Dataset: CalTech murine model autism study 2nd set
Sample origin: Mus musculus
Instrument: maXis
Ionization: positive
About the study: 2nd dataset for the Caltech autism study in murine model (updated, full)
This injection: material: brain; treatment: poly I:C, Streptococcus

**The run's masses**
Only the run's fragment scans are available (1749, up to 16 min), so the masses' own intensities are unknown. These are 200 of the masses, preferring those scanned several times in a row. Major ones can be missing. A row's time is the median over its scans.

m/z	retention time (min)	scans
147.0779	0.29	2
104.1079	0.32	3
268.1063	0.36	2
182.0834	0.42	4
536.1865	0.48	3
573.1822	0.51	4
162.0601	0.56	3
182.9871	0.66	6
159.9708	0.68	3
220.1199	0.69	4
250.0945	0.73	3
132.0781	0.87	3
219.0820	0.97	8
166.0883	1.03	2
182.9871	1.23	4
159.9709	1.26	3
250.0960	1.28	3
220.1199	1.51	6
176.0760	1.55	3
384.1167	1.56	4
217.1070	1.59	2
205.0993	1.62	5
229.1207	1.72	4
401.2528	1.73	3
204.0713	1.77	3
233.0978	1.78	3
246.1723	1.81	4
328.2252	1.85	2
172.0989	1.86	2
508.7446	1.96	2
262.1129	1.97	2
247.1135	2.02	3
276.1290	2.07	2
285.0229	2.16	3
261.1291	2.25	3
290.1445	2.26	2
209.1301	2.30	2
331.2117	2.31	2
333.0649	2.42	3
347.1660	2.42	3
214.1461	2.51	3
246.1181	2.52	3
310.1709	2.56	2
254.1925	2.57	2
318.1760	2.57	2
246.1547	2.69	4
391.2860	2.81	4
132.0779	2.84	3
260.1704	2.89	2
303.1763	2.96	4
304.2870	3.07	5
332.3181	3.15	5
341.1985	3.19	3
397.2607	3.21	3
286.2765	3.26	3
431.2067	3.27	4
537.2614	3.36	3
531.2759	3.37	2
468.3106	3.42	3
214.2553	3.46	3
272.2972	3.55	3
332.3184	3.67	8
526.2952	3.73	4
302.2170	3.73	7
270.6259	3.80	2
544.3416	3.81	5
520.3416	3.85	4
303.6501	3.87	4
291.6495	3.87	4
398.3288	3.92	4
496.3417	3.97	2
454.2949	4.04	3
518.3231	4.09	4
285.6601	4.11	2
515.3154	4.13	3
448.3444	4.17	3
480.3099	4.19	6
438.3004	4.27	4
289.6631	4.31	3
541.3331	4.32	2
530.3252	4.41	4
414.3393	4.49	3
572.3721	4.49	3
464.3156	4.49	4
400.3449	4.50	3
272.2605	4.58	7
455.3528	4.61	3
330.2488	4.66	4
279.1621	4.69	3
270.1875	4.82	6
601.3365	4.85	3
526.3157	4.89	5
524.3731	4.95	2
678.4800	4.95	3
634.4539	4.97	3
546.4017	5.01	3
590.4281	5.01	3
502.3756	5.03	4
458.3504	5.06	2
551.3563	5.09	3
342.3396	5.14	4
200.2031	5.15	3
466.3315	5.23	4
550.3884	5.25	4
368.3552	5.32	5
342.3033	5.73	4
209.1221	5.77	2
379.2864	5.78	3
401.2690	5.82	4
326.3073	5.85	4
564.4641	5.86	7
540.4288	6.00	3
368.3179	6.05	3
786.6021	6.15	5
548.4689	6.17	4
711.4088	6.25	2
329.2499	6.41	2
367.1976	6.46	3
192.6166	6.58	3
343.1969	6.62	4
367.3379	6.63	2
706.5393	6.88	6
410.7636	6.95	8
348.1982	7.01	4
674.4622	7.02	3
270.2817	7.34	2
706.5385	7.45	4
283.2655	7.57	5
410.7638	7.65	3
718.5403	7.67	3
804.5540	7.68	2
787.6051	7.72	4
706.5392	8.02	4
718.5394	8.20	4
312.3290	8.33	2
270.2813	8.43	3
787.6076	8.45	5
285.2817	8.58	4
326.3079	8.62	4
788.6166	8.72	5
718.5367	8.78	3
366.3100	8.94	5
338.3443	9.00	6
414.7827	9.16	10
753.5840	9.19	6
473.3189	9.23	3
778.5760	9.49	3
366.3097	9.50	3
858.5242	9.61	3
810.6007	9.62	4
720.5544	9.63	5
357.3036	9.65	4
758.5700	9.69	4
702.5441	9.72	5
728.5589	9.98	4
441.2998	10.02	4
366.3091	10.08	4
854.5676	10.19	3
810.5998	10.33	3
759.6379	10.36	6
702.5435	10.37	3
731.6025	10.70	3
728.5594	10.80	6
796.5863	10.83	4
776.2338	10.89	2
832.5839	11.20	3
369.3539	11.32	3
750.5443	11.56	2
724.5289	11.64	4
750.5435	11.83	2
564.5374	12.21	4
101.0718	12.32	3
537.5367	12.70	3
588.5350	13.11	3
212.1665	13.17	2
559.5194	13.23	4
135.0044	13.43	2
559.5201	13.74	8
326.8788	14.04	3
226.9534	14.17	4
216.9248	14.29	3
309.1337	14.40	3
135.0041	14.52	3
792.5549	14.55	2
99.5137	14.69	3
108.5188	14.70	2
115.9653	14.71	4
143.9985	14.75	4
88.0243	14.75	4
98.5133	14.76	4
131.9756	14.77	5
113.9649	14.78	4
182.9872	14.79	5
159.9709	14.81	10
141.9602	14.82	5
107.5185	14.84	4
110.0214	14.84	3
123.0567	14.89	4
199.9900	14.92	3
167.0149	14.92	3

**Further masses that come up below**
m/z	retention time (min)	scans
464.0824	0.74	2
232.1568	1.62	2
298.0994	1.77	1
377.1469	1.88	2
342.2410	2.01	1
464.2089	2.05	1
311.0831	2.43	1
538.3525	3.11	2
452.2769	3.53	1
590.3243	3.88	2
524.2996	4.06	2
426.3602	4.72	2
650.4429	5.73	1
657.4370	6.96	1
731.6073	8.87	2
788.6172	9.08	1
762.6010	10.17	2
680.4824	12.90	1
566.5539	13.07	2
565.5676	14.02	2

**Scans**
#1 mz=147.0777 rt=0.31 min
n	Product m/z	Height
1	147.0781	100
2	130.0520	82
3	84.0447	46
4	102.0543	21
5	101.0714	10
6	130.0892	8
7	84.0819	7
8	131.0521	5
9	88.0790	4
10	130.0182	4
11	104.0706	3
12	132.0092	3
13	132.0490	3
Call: [M+H]+ of Glutamine (C5H10N2O3); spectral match. N=C(O)CCC(N)C(=O)O. Belongs to Organic acids and derivatives > Carboxylic acids and derivatives.
Assigned peaks:
  m/z 84.0447 C4H6NO+
  m/z 101.0714 C4H9N2O+
  m/z 130.0520 C5H8NO3+
  m/z 147.0781 C5H11N2O3+ (precursor)

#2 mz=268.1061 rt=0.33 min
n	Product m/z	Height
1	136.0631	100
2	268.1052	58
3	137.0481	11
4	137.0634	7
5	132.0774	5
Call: Adenosine, Nc1ncnc2c1ncn2C1OC(CO)C(O)C1O; C10H13N5O4, [M+H]+. No standard was run. Confidence 0.92. Class: Purine nucleosides.
Assigned peaks:
  m/z 132.0774 C4H10N3O2+
  m/z 136.0631 C5H6N5+ protonated adenine
  m/z 268.1052 C10H14N5O4+ (precursor)
Possible structures for C10H13N5O4 [M+H]+ (probability):
  Adenosine, Nc1ncnc2c1ncn2C1OC(CO)C(O)C1O: 0.92
  none of these: 0.08

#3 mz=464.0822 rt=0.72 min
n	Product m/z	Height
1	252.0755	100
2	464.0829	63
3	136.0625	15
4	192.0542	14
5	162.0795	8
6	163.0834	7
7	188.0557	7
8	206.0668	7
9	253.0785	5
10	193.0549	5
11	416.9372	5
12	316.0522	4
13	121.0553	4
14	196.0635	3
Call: C14H18N5O11P, [M+H]+: 2-[[9-[(2S,3S,4R,5R)-3,4-dihydroxy-5-(phosphonooxymethyl)oxolan-2-yl]purin-6-yl]amino]butanedioic acid or an isomer (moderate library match). P(=O)(O)(O)OCC1OC(n2cnc3c(NC(CC(=O)O)C(=O)O)ncnc32)C(O)C1O. Class: Nucleosides, nucleotides, and analogues > Purine nucleotides.
Assigned peaks:
  m/z 163.0834 C4H11N4O3+
  m/z 464.0829 C14H19N5O11P+ (precursor)

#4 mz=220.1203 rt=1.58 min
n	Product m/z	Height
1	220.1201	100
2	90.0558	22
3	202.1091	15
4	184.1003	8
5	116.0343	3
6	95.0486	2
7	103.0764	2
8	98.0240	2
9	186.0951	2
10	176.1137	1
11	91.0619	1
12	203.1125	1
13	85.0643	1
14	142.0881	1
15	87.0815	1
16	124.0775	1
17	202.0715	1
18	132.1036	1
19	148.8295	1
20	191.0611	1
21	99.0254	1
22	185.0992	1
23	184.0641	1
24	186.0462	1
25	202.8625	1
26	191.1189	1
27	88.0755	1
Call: pantothenic acid, CC(C)(CO)C(O)C(=O)NCCC(=O)O; C9H17NO5, [M+H]+. No standard was run. Confidence 0.91. Class: Organooxygen compounds.
Assigned peaks:
  m/z 85.0643 C5H9O+
  m/z 87.0815 C5H11O+
  m/z 90.0558 C3H8NO2+
  m/z 98.0240 C4H4NO2+
  m/z 103.0764 C5H11O2+ (piece *C(O)C(C)(C)CO)
  m/z 116.0343 C4H6NO3+ (piece *C(=O)NCCC(=O)O)
  m/z 124.0775 C7H10NO+
  m/z 142.0881 C7H12NO2+
  m/z 202.1091 C9H16NO4+
  m/z 220.1201 C9H18NO5+ (precursor)
Possible structures for C9H17NO5 [M+H]+ (probability):
  pantothenic acid, CC(C)(CO)C(O)C(=O)NCCC(=O)O: 0.91
  none of these: 0.09

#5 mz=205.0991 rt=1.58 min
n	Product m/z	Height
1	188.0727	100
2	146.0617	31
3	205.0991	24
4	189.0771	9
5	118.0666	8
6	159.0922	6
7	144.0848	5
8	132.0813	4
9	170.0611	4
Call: C11H12N2O2, seen as [M+H]+. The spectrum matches Tryptophan, NC(Cc1c[nH]c2ccccc12)C(=O)O (MSI level 2). The spectrum does not separate it from O=C(O)CNCc1c[nH]c2ccccc12. Belongs to Organoheterocyclic compounds / Indoles and derivatives.
Assigned peaks:
  m/z 118.0666 C8H8N+
  m/z 132.0813 C9H10N+
  m/z 146.0617 C9H8NO+
  m/z 159.0922 C10H11N2+
  m/z 170.0611 C11H8NO+
  m/z 188.0727 C11H10NO2+
  m/z 205.0991 C11H13N2O2+ (precursor)

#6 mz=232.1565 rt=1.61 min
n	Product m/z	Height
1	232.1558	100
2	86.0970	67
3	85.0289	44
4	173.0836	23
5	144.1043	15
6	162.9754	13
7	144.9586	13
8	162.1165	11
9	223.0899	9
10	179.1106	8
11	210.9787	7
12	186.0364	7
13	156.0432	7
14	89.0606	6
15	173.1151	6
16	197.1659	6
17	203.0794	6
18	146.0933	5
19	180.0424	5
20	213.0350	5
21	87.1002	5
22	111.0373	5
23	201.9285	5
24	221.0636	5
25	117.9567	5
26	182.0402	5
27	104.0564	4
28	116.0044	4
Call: [M+H]+ of CAR 4:0, C11H21NO4 (rule-based lipid annotation).
Assigned peaks:
  m/z 85.0289 C4H5O2+
  m/z 86.0970 C5H12N+
  m/z 89.0606 C4H9O2+
  m/z 144.1043 C7H14NO2+
  m/z 173.0836 C8H13O4+
  m/z 232.1558 C11H22NO4+ (precursor)

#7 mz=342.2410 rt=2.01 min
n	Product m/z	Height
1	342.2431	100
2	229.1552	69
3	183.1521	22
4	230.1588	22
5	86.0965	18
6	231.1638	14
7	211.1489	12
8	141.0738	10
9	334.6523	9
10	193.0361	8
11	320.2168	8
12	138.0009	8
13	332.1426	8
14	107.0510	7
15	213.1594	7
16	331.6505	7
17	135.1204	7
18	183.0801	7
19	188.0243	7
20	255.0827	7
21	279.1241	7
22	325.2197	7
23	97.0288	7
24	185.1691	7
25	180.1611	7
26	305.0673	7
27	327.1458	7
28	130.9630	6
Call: Tentatively diprotin A, CCC(C)C(N)C(=O)N1CCCC1C(=O)NC(C(=O)O)C(C)CC or a related isomer (C17H31N3O4, [M+H]+). Confidence 0.56.
Assigned peaks:
  m/z 86.0965 C5H12N+
  m/z 97.0288 C5H5O2+
  m/z 107.0510 C7H7O+
  m/z 183.1521 C10H19N2O+
  m/z 211.1489 C16H19+
  m/z 229.1552 C11H21N2O3+
  m/z 231.1638 C15H21NO+•
  m/z 342.2431 C17H32N3O4+ (precursor)
Possible structures for C17H31N3O4 [M+H]+ (probability):
  diprotin A, CCC(C)C(N)C(=O)N1CCCC1C(=O)NC(C(=O)O)C(C)CC: 0.45
  Leu-Pro-Ile, CCC(C)C(NC(=O)C1CCCN1C(=O)C(N)CC(C)C)C(=O)O: 0.08
  Ile-Pro-Leu, CCC(C)C(N)C(=O)N1CCCC1C(=O)NC(CC(C)C)C(=O)O: 0.05
  none of these: 0.42

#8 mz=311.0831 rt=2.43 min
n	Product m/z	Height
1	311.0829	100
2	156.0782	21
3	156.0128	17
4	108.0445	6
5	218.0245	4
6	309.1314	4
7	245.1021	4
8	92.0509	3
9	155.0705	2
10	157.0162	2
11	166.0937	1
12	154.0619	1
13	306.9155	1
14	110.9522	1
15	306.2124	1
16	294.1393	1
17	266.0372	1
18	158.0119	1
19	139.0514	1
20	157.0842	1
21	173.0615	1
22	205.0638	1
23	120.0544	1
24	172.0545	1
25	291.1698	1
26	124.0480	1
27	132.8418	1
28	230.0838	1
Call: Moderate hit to Sulfadimethoxine, COc1cc(NS(=O)(=O)c2ccc(N)cc2)nc(OC)n1; C12H14N4O4S as [M+H]+. The formula is firmer than the structure. Ambiguous: Sulfadoxine (COc1ncnc(NS(=O)(=O)c2ccc(N)cc2)c1OC) fits too. Compound class: Benzene and substituted derivatives.
Assigned peaks:
  m/z 92.0509 C6H6N+
  m/z 108.0445 C6H6NO+
  m/z 154.0619 C6H8N3O2+
  m/z 156.0128 C6H6NO2S+
  m/z 156.0782 C6H10N3O2+
  m/z 218.0245 C6H8N3O4S+
  m/z 311.0829 C12H15N4O4S+ (precursor)

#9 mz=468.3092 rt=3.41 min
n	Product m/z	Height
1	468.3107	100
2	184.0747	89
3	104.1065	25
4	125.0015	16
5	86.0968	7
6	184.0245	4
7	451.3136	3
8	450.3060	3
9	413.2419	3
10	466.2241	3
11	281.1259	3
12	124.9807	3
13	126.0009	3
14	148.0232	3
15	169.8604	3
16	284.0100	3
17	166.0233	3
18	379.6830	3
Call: lysophosphatidylcholine; LPC 14:0; C22H46NO7P; [M+H]+.
Assigned peaks:
  m/z 86.0968 C5H12N+
  m/z 125.0015 C2H6O4P+
  m/z 184.0747 C5H15NO4P+
  m/z 468.3107 C22H47NO7P+ (precursor)

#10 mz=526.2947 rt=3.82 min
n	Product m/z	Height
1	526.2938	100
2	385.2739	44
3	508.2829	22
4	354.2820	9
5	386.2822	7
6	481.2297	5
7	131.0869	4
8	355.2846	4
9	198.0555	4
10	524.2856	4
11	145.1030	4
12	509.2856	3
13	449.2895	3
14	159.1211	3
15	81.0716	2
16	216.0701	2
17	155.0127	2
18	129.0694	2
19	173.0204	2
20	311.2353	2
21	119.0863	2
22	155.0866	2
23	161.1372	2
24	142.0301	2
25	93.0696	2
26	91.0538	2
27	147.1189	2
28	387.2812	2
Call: Lipid: LPE 22:6 (C27H44NO7P, [M+H]+). Double-bond position and branching are not determined.
Assigned peaks:
  m/z 81.0716 C6H9+
  m/z 91.0538 C7H7+
  m/z 93.0696 C7H9+
  m/z 119.0863 C9H11+
  m/z 131.0869 C10H11+
  m/z 145.1030 C11H13+
  m/z 147.1189 C11H15+
  m/z 155.0127 C3H8O5P+
  m/z 155.0866 C12H11+
  m/z 311.2353 C15H36O4P+
  m/z 386.2822 C21H41NO3P+
  m/z 508.2829 C27H43NO6P+
  m/z 526.2938 C27H45NO7P+ (precursor)

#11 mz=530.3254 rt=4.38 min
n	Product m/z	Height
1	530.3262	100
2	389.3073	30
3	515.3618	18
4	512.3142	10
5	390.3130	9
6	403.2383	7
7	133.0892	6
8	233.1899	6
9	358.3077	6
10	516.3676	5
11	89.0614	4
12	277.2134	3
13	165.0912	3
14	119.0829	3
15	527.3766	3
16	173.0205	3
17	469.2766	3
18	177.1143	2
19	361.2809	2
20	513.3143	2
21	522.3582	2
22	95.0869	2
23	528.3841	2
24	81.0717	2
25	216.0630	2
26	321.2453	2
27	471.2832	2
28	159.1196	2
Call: [M+H]+ of LPE 22:4, C27H48NO7P (rule-based lipid annotation).
Assigned peaks:
  m/z 81.0717 C6H9+
  m/z 95.0869 C7H11+
  m/z 133.0892 C9H11N+•
  m/z 165.0912 C10H13O2+
  m/z 321.2453 C20H33O3+
  m/z 389.3073 C25H41O3+
  m/z 469.2766 C25H42O6P+
  m/z 512.3142 C27H47NO6P+
  m/z 530.3262 C27H49NO7P+ (precursor)

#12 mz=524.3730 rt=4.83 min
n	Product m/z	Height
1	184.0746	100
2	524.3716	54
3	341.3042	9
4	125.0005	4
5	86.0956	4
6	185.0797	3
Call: Lipid: LPC 18:0 (C26H54NO7P, [M+H]+). Branching and the place of the chain on the backbone are not determined.
Assigned peaks:
  m/z 125.0005 C2H6O4P+
  m/z 184.0746 C5H15NO4P+
  m/z 524.3716 C26H55NO7P+ (precursor)

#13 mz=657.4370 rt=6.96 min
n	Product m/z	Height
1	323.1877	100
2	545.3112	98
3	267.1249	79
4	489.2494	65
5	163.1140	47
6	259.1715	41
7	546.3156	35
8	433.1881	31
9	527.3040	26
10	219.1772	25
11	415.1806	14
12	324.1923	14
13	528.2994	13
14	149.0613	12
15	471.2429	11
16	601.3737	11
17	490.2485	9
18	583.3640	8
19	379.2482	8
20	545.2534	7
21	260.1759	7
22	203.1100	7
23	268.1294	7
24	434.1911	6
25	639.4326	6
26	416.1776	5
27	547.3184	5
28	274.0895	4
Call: Tentatively CC(C)(C)c1cc(CCC(=O)OCC(CO)(CO)COC(=O)CCc2cc(C(C)(C)C)c(O)c(C(C)(C)C)c2)cc(C(C)(C)C)c1O or a related isomer (C39H60O8, [M+H]+). Confidence 0.52. Class: Benzene and substituted derivatives.
Assigned peaks:
  m/z 149.0613 C9H9O2+
  m/z 163.1140 C11H15O+
  m/z 219.1772 C15H23O+
  m/z 259.1715 C17H23O2+
  m/z 267.1249 C14H19O5+
  m/z 323.1877 C18H27O5+
  m/z 379.2482 C22H35O5+
  m/z 415.1806 C23H27O7+
  m/z 433.1881 C23H29O8+
  m/z 471.2429 C27H35O7+
  m/z 489.2494 C27H37O8+
  m/z 527.3040 C31H43O7+
  m/z 583.3640 C35H51O7+
  m/z 639.4326 C39H59O7+
Possible structures for C39H60O8 [M+H]+ (probability):
  CC(C)(C)c1cc(CCC(=O)OCC(CO)(CO)COC(=O)CCc2cc(C(C)(C)C)c(O)c(C(C)(C)C)c2)cc(C(C)(C)C)c1O: 0.36
  CC(C)(C)c1cc(CCC(=O)OCC(C)(COC(=O)CCc2cc(C(C)(C)C)c(O)c(C(C)(C)C)c2)C(O)O)cc(C(C)(C)C)c1O: 0.04
  none of these: 0.60

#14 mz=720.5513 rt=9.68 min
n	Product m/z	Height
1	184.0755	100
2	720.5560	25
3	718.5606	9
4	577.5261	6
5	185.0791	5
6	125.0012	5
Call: Lipid PC 31:0 (C39H78NO8P, [M+H]+); chains and positions are not fixed. Confidence 0.93.
Assigned peaks:
  m/z 125.0012 C2H6O4P+
  m/z 184.0755 C5H15NO4P+
  m/z 577.5261 C37H69O4+
  m/z 720.5560 C39H79NO8P+ (precursor)

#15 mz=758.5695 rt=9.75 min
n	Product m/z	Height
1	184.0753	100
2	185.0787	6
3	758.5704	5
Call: Fragments are those of a phosphatidylcholine. Mass fits PC 34:2, C42H80NO8P, as [M+H]+. Sum composition; the individual chains are not resolved.
Assigned peaks:
  m/z 184.0753 C5H15NO4P+

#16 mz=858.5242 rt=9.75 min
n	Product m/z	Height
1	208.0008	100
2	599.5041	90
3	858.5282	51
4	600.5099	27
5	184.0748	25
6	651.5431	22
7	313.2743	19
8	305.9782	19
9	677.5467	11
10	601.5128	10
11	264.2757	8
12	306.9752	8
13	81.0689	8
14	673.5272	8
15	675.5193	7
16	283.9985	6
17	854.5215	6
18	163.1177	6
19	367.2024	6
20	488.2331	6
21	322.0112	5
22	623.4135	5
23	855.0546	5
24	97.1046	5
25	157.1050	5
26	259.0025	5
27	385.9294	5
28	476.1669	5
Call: A weak lead: PS 40:6, C46H78NO10P, [M+Na]+. This scan alone may not settle the call. Confidence 0.68.
Assigned peaks:
  m/z 305.9782 C10H6NNaO7P+
  m/z 313.2743 C19H37O3+
  m/z 322.0112 C11H10NNaO7P+
  m/z 367.2024 C18H33NaO4P+
  m/z 476.1669 C18H32NNaO10P+

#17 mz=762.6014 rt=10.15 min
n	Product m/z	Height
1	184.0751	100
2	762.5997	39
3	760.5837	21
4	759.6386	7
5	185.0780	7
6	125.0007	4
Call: Level 3: PC 34:0 | C42H84NO8P | [M+H]+.
Assigned peaks:
  m/z 125.0007 C2H6O4P+
  m/z 184.0751 C5H15NO4P+
  m/z 762.5997 C42H85NO8P+ (precursor)

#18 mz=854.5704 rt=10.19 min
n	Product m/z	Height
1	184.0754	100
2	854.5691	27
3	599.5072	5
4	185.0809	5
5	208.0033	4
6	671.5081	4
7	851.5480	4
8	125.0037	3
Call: PC 42:10, C50H80NO8P, [M+H]+; phosphatidylcholine by its class-specific fragments.
Assigned peaks:
  m/z 184.0754 C5H15NO4P+
  m/z 599.5072 C39H67O4+
  m/z 854.5691 C50H81NO8P+ (precursor)

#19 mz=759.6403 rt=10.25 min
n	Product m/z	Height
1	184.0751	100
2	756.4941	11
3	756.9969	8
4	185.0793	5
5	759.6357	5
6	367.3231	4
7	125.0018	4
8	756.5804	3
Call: [M+H]+ of SM 38:1;O2, C43H87N2O6P (rule-based lipid annotation).
Assigned peaks:
  m/z 125.0018 C2H6O4P+
  m/z 184.0751 C5H15NO4P+
  m/z 367.3231 C23H43O3+
  m/z 759.6357 C43H88N2O6P+ (precursor)

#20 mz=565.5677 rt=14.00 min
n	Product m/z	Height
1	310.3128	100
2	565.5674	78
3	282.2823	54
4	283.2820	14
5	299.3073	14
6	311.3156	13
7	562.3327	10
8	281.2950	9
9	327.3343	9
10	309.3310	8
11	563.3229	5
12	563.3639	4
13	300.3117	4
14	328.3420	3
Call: Likely N-[2-(hexadecanoylamino)ethyl]octadecanamide, CCCCCCCCCCCCCCCCCC(=O)NCCNC(=O)CCCCCCCCCCCCCCC or a close isomer (C36H72N2O2, [M+H]+). Confidence 0.74. Class: Fatty Acyls. This scan alone may not settle the call.
Assigned peaks:
  m/z 282.2823 C18H36NO+
  m/z 299.3073 C18H39N2O+
  m/z 309.3310 C20H41N2+
  m/z 310.3128 C20H40NO+
  m/z 565.5674 C36H73N2O2+ (precursor)

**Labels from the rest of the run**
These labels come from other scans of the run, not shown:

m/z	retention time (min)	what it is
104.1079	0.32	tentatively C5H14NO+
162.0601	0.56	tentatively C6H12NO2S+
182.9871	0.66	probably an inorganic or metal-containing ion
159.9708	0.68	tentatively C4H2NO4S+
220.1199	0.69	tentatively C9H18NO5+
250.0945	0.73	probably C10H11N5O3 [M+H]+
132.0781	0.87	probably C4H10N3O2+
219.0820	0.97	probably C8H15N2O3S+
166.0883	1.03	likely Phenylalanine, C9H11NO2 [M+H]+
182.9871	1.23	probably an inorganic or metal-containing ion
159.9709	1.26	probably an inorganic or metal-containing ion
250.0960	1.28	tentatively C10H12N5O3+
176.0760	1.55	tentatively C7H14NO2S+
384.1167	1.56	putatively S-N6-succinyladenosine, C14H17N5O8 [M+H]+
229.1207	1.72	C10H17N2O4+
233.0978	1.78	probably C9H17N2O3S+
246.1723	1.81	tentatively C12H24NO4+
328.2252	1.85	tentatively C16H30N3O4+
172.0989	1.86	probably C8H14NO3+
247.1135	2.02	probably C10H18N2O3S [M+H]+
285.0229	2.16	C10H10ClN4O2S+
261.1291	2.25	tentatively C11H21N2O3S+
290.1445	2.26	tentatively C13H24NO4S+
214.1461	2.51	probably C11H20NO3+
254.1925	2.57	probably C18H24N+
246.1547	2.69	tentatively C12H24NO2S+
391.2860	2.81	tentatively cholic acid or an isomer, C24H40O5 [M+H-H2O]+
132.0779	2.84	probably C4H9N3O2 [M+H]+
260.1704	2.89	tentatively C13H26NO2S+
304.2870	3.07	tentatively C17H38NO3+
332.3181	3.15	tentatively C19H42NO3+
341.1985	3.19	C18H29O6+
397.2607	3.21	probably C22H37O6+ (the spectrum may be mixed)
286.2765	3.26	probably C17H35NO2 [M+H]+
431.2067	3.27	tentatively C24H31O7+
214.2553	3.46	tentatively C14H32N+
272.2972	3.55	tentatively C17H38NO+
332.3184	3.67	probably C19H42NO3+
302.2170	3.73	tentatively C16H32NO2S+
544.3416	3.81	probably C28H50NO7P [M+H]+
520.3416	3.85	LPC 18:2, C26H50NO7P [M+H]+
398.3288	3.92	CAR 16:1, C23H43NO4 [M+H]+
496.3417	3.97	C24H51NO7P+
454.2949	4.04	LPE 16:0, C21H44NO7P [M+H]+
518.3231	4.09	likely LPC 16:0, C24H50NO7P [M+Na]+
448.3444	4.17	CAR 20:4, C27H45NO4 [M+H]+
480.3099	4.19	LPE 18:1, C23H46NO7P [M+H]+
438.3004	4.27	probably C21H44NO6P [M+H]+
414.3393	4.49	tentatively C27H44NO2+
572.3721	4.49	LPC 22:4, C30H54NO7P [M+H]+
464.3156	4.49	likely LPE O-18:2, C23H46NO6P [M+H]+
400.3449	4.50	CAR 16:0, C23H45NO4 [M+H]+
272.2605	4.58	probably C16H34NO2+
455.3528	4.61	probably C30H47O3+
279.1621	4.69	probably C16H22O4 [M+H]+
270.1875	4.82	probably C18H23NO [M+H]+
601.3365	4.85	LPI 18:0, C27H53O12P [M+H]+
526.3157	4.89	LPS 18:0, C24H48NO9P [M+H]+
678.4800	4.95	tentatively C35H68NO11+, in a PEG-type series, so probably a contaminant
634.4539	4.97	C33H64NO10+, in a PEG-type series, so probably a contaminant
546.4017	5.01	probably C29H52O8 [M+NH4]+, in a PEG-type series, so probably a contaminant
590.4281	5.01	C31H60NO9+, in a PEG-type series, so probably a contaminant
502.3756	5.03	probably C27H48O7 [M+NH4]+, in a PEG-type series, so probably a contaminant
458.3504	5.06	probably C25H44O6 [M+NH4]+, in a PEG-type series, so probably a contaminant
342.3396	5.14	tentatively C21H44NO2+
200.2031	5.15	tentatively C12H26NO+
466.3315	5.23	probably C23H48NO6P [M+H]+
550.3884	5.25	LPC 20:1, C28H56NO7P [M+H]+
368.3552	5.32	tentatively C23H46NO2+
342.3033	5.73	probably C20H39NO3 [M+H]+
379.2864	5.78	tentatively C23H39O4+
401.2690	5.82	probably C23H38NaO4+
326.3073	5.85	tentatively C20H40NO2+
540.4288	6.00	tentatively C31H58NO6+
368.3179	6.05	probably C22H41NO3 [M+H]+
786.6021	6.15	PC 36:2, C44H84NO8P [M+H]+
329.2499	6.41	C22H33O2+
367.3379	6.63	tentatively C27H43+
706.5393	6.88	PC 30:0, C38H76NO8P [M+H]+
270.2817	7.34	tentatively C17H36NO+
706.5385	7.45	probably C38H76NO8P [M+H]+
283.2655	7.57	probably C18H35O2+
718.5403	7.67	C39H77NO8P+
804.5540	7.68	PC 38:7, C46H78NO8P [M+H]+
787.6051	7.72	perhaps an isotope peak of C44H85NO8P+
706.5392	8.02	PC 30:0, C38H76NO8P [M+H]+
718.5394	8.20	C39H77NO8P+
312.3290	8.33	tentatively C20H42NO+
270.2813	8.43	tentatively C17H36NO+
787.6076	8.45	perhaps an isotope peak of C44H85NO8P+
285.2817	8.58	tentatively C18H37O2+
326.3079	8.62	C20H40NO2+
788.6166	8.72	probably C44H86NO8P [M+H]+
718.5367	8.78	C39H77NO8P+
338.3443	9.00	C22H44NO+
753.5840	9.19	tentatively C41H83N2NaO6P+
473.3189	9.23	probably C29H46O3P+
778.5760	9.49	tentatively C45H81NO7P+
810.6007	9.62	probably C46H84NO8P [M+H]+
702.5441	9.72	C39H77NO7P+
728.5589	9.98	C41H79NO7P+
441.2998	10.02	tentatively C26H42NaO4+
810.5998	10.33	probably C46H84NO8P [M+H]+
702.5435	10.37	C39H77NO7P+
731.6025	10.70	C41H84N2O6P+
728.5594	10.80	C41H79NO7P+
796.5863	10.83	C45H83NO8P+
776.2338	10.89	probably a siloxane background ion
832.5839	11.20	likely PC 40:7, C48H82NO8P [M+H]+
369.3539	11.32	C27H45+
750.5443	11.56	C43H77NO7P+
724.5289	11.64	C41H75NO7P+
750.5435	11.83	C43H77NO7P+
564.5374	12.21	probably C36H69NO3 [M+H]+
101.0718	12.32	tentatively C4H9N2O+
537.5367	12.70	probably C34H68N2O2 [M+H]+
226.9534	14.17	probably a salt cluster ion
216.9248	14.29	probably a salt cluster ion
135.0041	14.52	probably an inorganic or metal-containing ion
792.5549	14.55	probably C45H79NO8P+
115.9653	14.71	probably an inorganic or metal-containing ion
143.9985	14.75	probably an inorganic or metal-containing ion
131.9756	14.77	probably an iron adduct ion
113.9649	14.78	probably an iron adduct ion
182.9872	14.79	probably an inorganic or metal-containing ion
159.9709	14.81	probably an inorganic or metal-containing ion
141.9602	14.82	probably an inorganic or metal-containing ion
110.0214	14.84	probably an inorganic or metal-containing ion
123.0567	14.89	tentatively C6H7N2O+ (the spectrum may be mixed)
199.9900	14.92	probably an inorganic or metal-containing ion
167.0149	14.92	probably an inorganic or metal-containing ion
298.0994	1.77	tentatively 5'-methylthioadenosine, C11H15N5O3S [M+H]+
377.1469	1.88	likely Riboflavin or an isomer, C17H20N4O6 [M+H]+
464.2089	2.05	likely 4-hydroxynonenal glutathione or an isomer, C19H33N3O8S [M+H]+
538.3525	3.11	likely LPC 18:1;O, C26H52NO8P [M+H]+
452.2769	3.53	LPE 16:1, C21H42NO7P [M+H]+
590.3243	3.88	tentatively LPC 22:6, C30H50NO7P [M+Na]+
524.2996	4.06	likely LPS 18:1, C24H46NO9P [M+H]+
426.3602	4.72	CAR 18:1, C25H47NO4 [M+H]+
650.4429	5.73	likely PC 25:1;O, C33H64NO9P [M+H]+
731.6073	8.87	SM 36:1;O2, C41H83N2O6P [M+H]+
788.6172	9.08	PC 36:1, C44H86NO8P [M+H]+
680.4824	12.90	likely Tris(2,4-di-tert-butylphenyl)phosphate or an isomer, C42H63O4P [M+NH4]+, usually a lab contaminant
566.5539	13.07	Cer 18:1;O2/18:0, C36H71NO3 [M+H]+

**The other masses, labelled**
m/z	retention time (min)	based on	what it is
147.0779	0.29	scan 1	putatively Glutamine, C5H10N2O3 [M+H]+
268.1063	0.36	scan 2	Adenosine, C10H13N5O4 [M+H]+
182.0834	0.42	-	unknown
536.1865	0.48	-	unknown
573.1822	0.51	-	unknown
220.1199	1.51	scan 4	pantothenic acid, C9H17NO5 [M+H]+
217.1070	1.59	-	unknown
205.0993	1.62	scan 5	putatively Tryptophan or an isomer, C11H12N2O2 [M+H]+
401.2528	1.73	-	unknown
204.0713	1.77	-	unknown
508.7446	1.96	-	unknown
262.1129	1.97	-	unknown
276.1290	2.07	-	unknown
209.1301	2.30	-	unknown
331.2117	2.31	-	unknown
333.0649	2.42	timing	probably [M+Na]+ of the molecule that gives 311.0831 (tentatively Sulfadimethoxine or an isomer), often an added standard
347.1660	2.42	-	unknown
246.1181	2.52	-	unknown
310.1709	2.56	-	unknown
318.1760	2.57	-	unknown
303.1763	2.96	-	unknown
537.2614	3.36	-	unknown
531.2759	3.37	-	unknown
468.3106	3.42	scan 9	LPC 14:0, C22H46NO7P [M+H]+
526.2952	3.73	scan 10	LPE 22:6, C27H44NO7P [M+H]+
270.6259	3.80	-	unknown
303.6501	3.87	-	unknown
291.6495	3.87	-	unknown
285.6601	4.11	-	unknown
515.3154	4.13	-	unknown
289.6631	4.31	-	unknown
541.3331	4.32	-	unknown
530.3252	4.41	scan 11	LPE 22:4, C27H48NO7P [M+H]+
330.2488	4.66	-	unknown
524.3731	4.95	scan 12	LPC 18:0, C26H54NO7P [M+H]+
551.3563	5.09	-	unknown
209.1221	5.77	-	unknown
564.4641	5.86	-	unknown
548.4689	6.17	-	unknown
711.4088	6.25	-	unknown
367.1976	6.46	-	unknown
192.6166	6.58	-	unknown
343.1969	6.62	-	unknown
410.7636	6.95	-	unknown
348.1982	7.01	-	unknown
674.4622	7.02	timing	probably [M+NH4]+ of the molecule that gives 657.4370 (C39H60O8), usually a lab contaminant
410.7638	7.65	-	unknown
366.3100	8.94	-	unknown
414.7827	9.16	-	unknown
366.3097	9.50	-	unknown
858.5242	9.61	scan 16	tentatively PS 40:6, C46H78NO10P [M+Na]+
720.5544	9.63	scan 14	PC 31:0, C39H78NO8P [M+H]+
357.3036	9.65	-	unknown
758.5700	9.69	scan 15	PC 34:2, C42H80NO8P [M+H]+
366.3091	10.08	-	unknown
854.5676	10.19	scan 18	PC 42:10, C50H80NO8P [M+H]+
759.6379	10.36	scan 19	SM 38:1;O2, C43H87N2O6P [M+H]+
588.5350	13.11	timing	probably [M+Na]+ of the molecule that gives 566.5539 (Cer 18:1;O2/18:0)
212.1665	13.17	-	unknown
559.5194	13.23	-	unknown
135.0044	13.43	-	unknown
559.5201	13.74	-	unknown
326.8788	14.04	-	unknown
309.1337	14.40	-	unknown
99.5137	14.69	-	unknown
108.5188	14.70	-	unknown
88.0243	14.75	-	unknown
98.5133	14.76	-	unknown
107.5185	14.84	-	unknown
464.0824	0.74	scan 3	tentatively 2-[[9-[(2S,3S,4R,5R)-3,4-dihydroxy-5-(phosphonooxymethyl)oxolan-2-yl]purin-6-yl]amino]butanedioic acid or an isomer, C14H18N5O11P [M+H]+
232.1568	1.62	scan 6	CAR 4:0, C11H21NO4 [M+H]+
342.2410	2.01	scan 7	tentatively diprotin A or an isomer, C17H31N3O4 [M+H]+
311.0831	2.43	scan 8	tentatively Sulfadimethoxine or an isomer, C12H14N4O4S [M+H]+, often an added standard
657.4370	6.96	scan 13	tentatively CC(C)(C)c1cc(CCC(=O)OCC(CO)(CO)COC(=O)CCc2cc(C(C)(C)C)c(O)c(C(C)(C)C)c2)cc(C(C)(C)C)c1O or an isomer, C39H60O8 [M+H]+, usually a lab contaminant
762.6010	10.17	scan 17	PC 34:0, C42H84NO8P [M+H]+
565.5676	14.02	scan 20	likely N-[2-(hexadecanoylamino)ethyl]octadecanamide or an isomer, C36H72N2O2 [M+H]+, usually a lab contaminant

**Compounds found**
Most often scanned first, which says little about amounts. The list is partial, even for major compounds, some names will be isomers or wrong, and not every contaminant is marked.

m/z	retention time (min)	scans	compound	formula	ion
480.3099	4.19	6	LPE 18:1	C23H46NO7P	[M+H]+
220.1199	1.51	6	pantothenic acid	C9H17NO5	[M+H]+
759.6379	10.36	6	SM 38:1;O2	C43H87N2O6P	[M+H]+
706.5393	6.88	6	PC 30:0	C38H76NO8P	[M+H]+
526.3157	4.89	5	LPS 18:0	C24H48NO9P	[M+H]+
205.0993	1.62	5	putatively Tryptophan or an isomer	C11H12N2O2	[M+H]+
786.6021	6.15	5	PC 36:2	C44H84NO8P	[M+H]+
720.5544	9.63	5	PC 31:0	C39H78NO8P	[M+H]+
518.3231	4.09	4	likely LPC 16:0	C24H50NO7P	[M+Na]+
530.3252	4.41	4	LPE 22:4	C27H48NO7P	[M+H]+
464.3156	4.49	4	likely LPE O-18:2	C23H46NO6P	[M+H]+
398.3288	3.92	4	CAR 16:1	C23H43NO4	[M+H]+
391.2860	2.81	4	tentatively cholic acid or an isomer	C24H40O5	[M+H-H2O]+
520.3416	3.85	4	LPC 18:2	C26H50NO7P	[M+H]+
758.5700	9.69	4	PC 34:2	C42H80NO8P	[M+H]+
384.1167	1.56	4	putatively S-N6-succinyladenosine	C14H17N5O8	[M+H]+
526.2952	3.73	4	LPE 22:6	C27H44NO7P	[M+H]+
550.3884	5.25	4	LPC 20:1	C28H56NO7P	[M+H]+
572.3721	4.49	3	LPC 22:4	C30H54NO7P	[M+H]+
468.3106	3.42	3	LPC 14:0	C22H46NO7P	[M+H]+
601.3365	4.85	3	LPI 18:0	C27H53O12P	[M+H]+
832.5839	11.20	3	likely PC 40:7	C48H82NO8P	[M+H]+
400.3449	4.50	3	CAR 16:0	C23H45NO4	[M+H]+
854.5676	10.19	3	PC 42:10	C50H80NO8P	[M+H]+
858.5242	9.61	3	tentatively PS 40:6	C46H78NO10P	[M+Na]+
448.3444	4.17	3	CAR 20:4	C27H45NO4	[M+H]+
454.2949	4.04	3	LPE 16:0	C21H44NO7P	[M+H]+
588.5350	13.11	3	Cer 18:1;O2/18:0	C36H71NO3	probably [M+Na]+
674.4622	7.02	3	tentatively CC(C)(C)c1cc(CCC(=O)OCC(CO)(CO)COC(=O)CCc2cc(C(C)(C)C)c(O)c(C(C)(C)C)c2)cc(C(C)(C)C)c1O or an isomer, usually a lab contaminant	C39H60O8	probably [M+NH4]+
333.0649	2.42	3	tentatively Sulfadimethoxine or an isomer, often an added standard	C12H14N4O4S	probably [M+Na]+
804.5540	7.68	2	PC 38:7	C46H78NO8P	[M+H]+
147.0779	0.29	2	putatively Glutamine	C5H10N2O3	[M+H]+
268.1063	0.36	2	Adenosine	C10H13N5O4	[M+H]+
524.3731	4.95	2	LPC 18:0	C26H54NO7P	[M+H]+
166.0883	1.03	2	likely Phenylalanine	C9H11NO2	[M+H]+
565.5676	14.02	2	likely N-[2-(hexadecanoylamino)ethyl]octadecanamide or an isomer, usually a lab contaminant	C36H72N2O2	[M+H]+
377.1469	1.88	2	likely Riboflavin or an isomer	C17H20N4O6	[M+H]+
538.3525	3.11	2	likely LPC 18:1;O	C26H52NO8P	[M+H]+
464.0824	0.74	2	tentatively 2-[[9-[(2S,3S,4R,5R)-3,4-dihydroxy-5-(phosphonooxymethyl)oxolan-2-yl]purin-6-yl]amino]butanedioic acid or an isomer	C14H18N5O11P	[M+H]+
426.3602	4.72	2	CAR 18:1	C25H47NO4	[M+H]+
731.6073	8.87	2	SM 36:1;O2	C41H83N2O6P	[M+H]+
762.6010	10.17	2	PC 34:0	C42H84NO8P	[M+H]+
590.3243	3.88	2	tentatively LPC 22:6	C30H50NO7P	[M+Na]+
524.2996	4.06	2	likely LPS 18:1	C24H46NO9P	[M+H]+
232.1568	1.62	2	CAR 4:0	C11H21NO4	[M+H]+
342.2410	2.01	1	tentatively diprotin A or an isomer	C17H31N3O4	[M+H]+
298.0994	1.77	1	tentatively 5'-methylthioadenosine	C11H15N5O3S	[M+H]+
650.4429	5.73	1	likely PC 25:1;O	C33H64NO9P	[M+H]+
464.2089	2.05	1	likely 4-hydroxynonenal glutathione or an isomer	C19H33N3O8S	[M+H]+
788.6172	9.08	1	PC 36:1	C44H86NO8P	[M+H]+
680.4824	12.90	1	likely Tris(2,4-di-tert-butylphenyl)phosphate or an isomer, usually a lab contaminant	C42H63O4P	[M+NH4]+
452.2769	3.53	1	LPE 16:1	C21H42NO7P	[M+H]+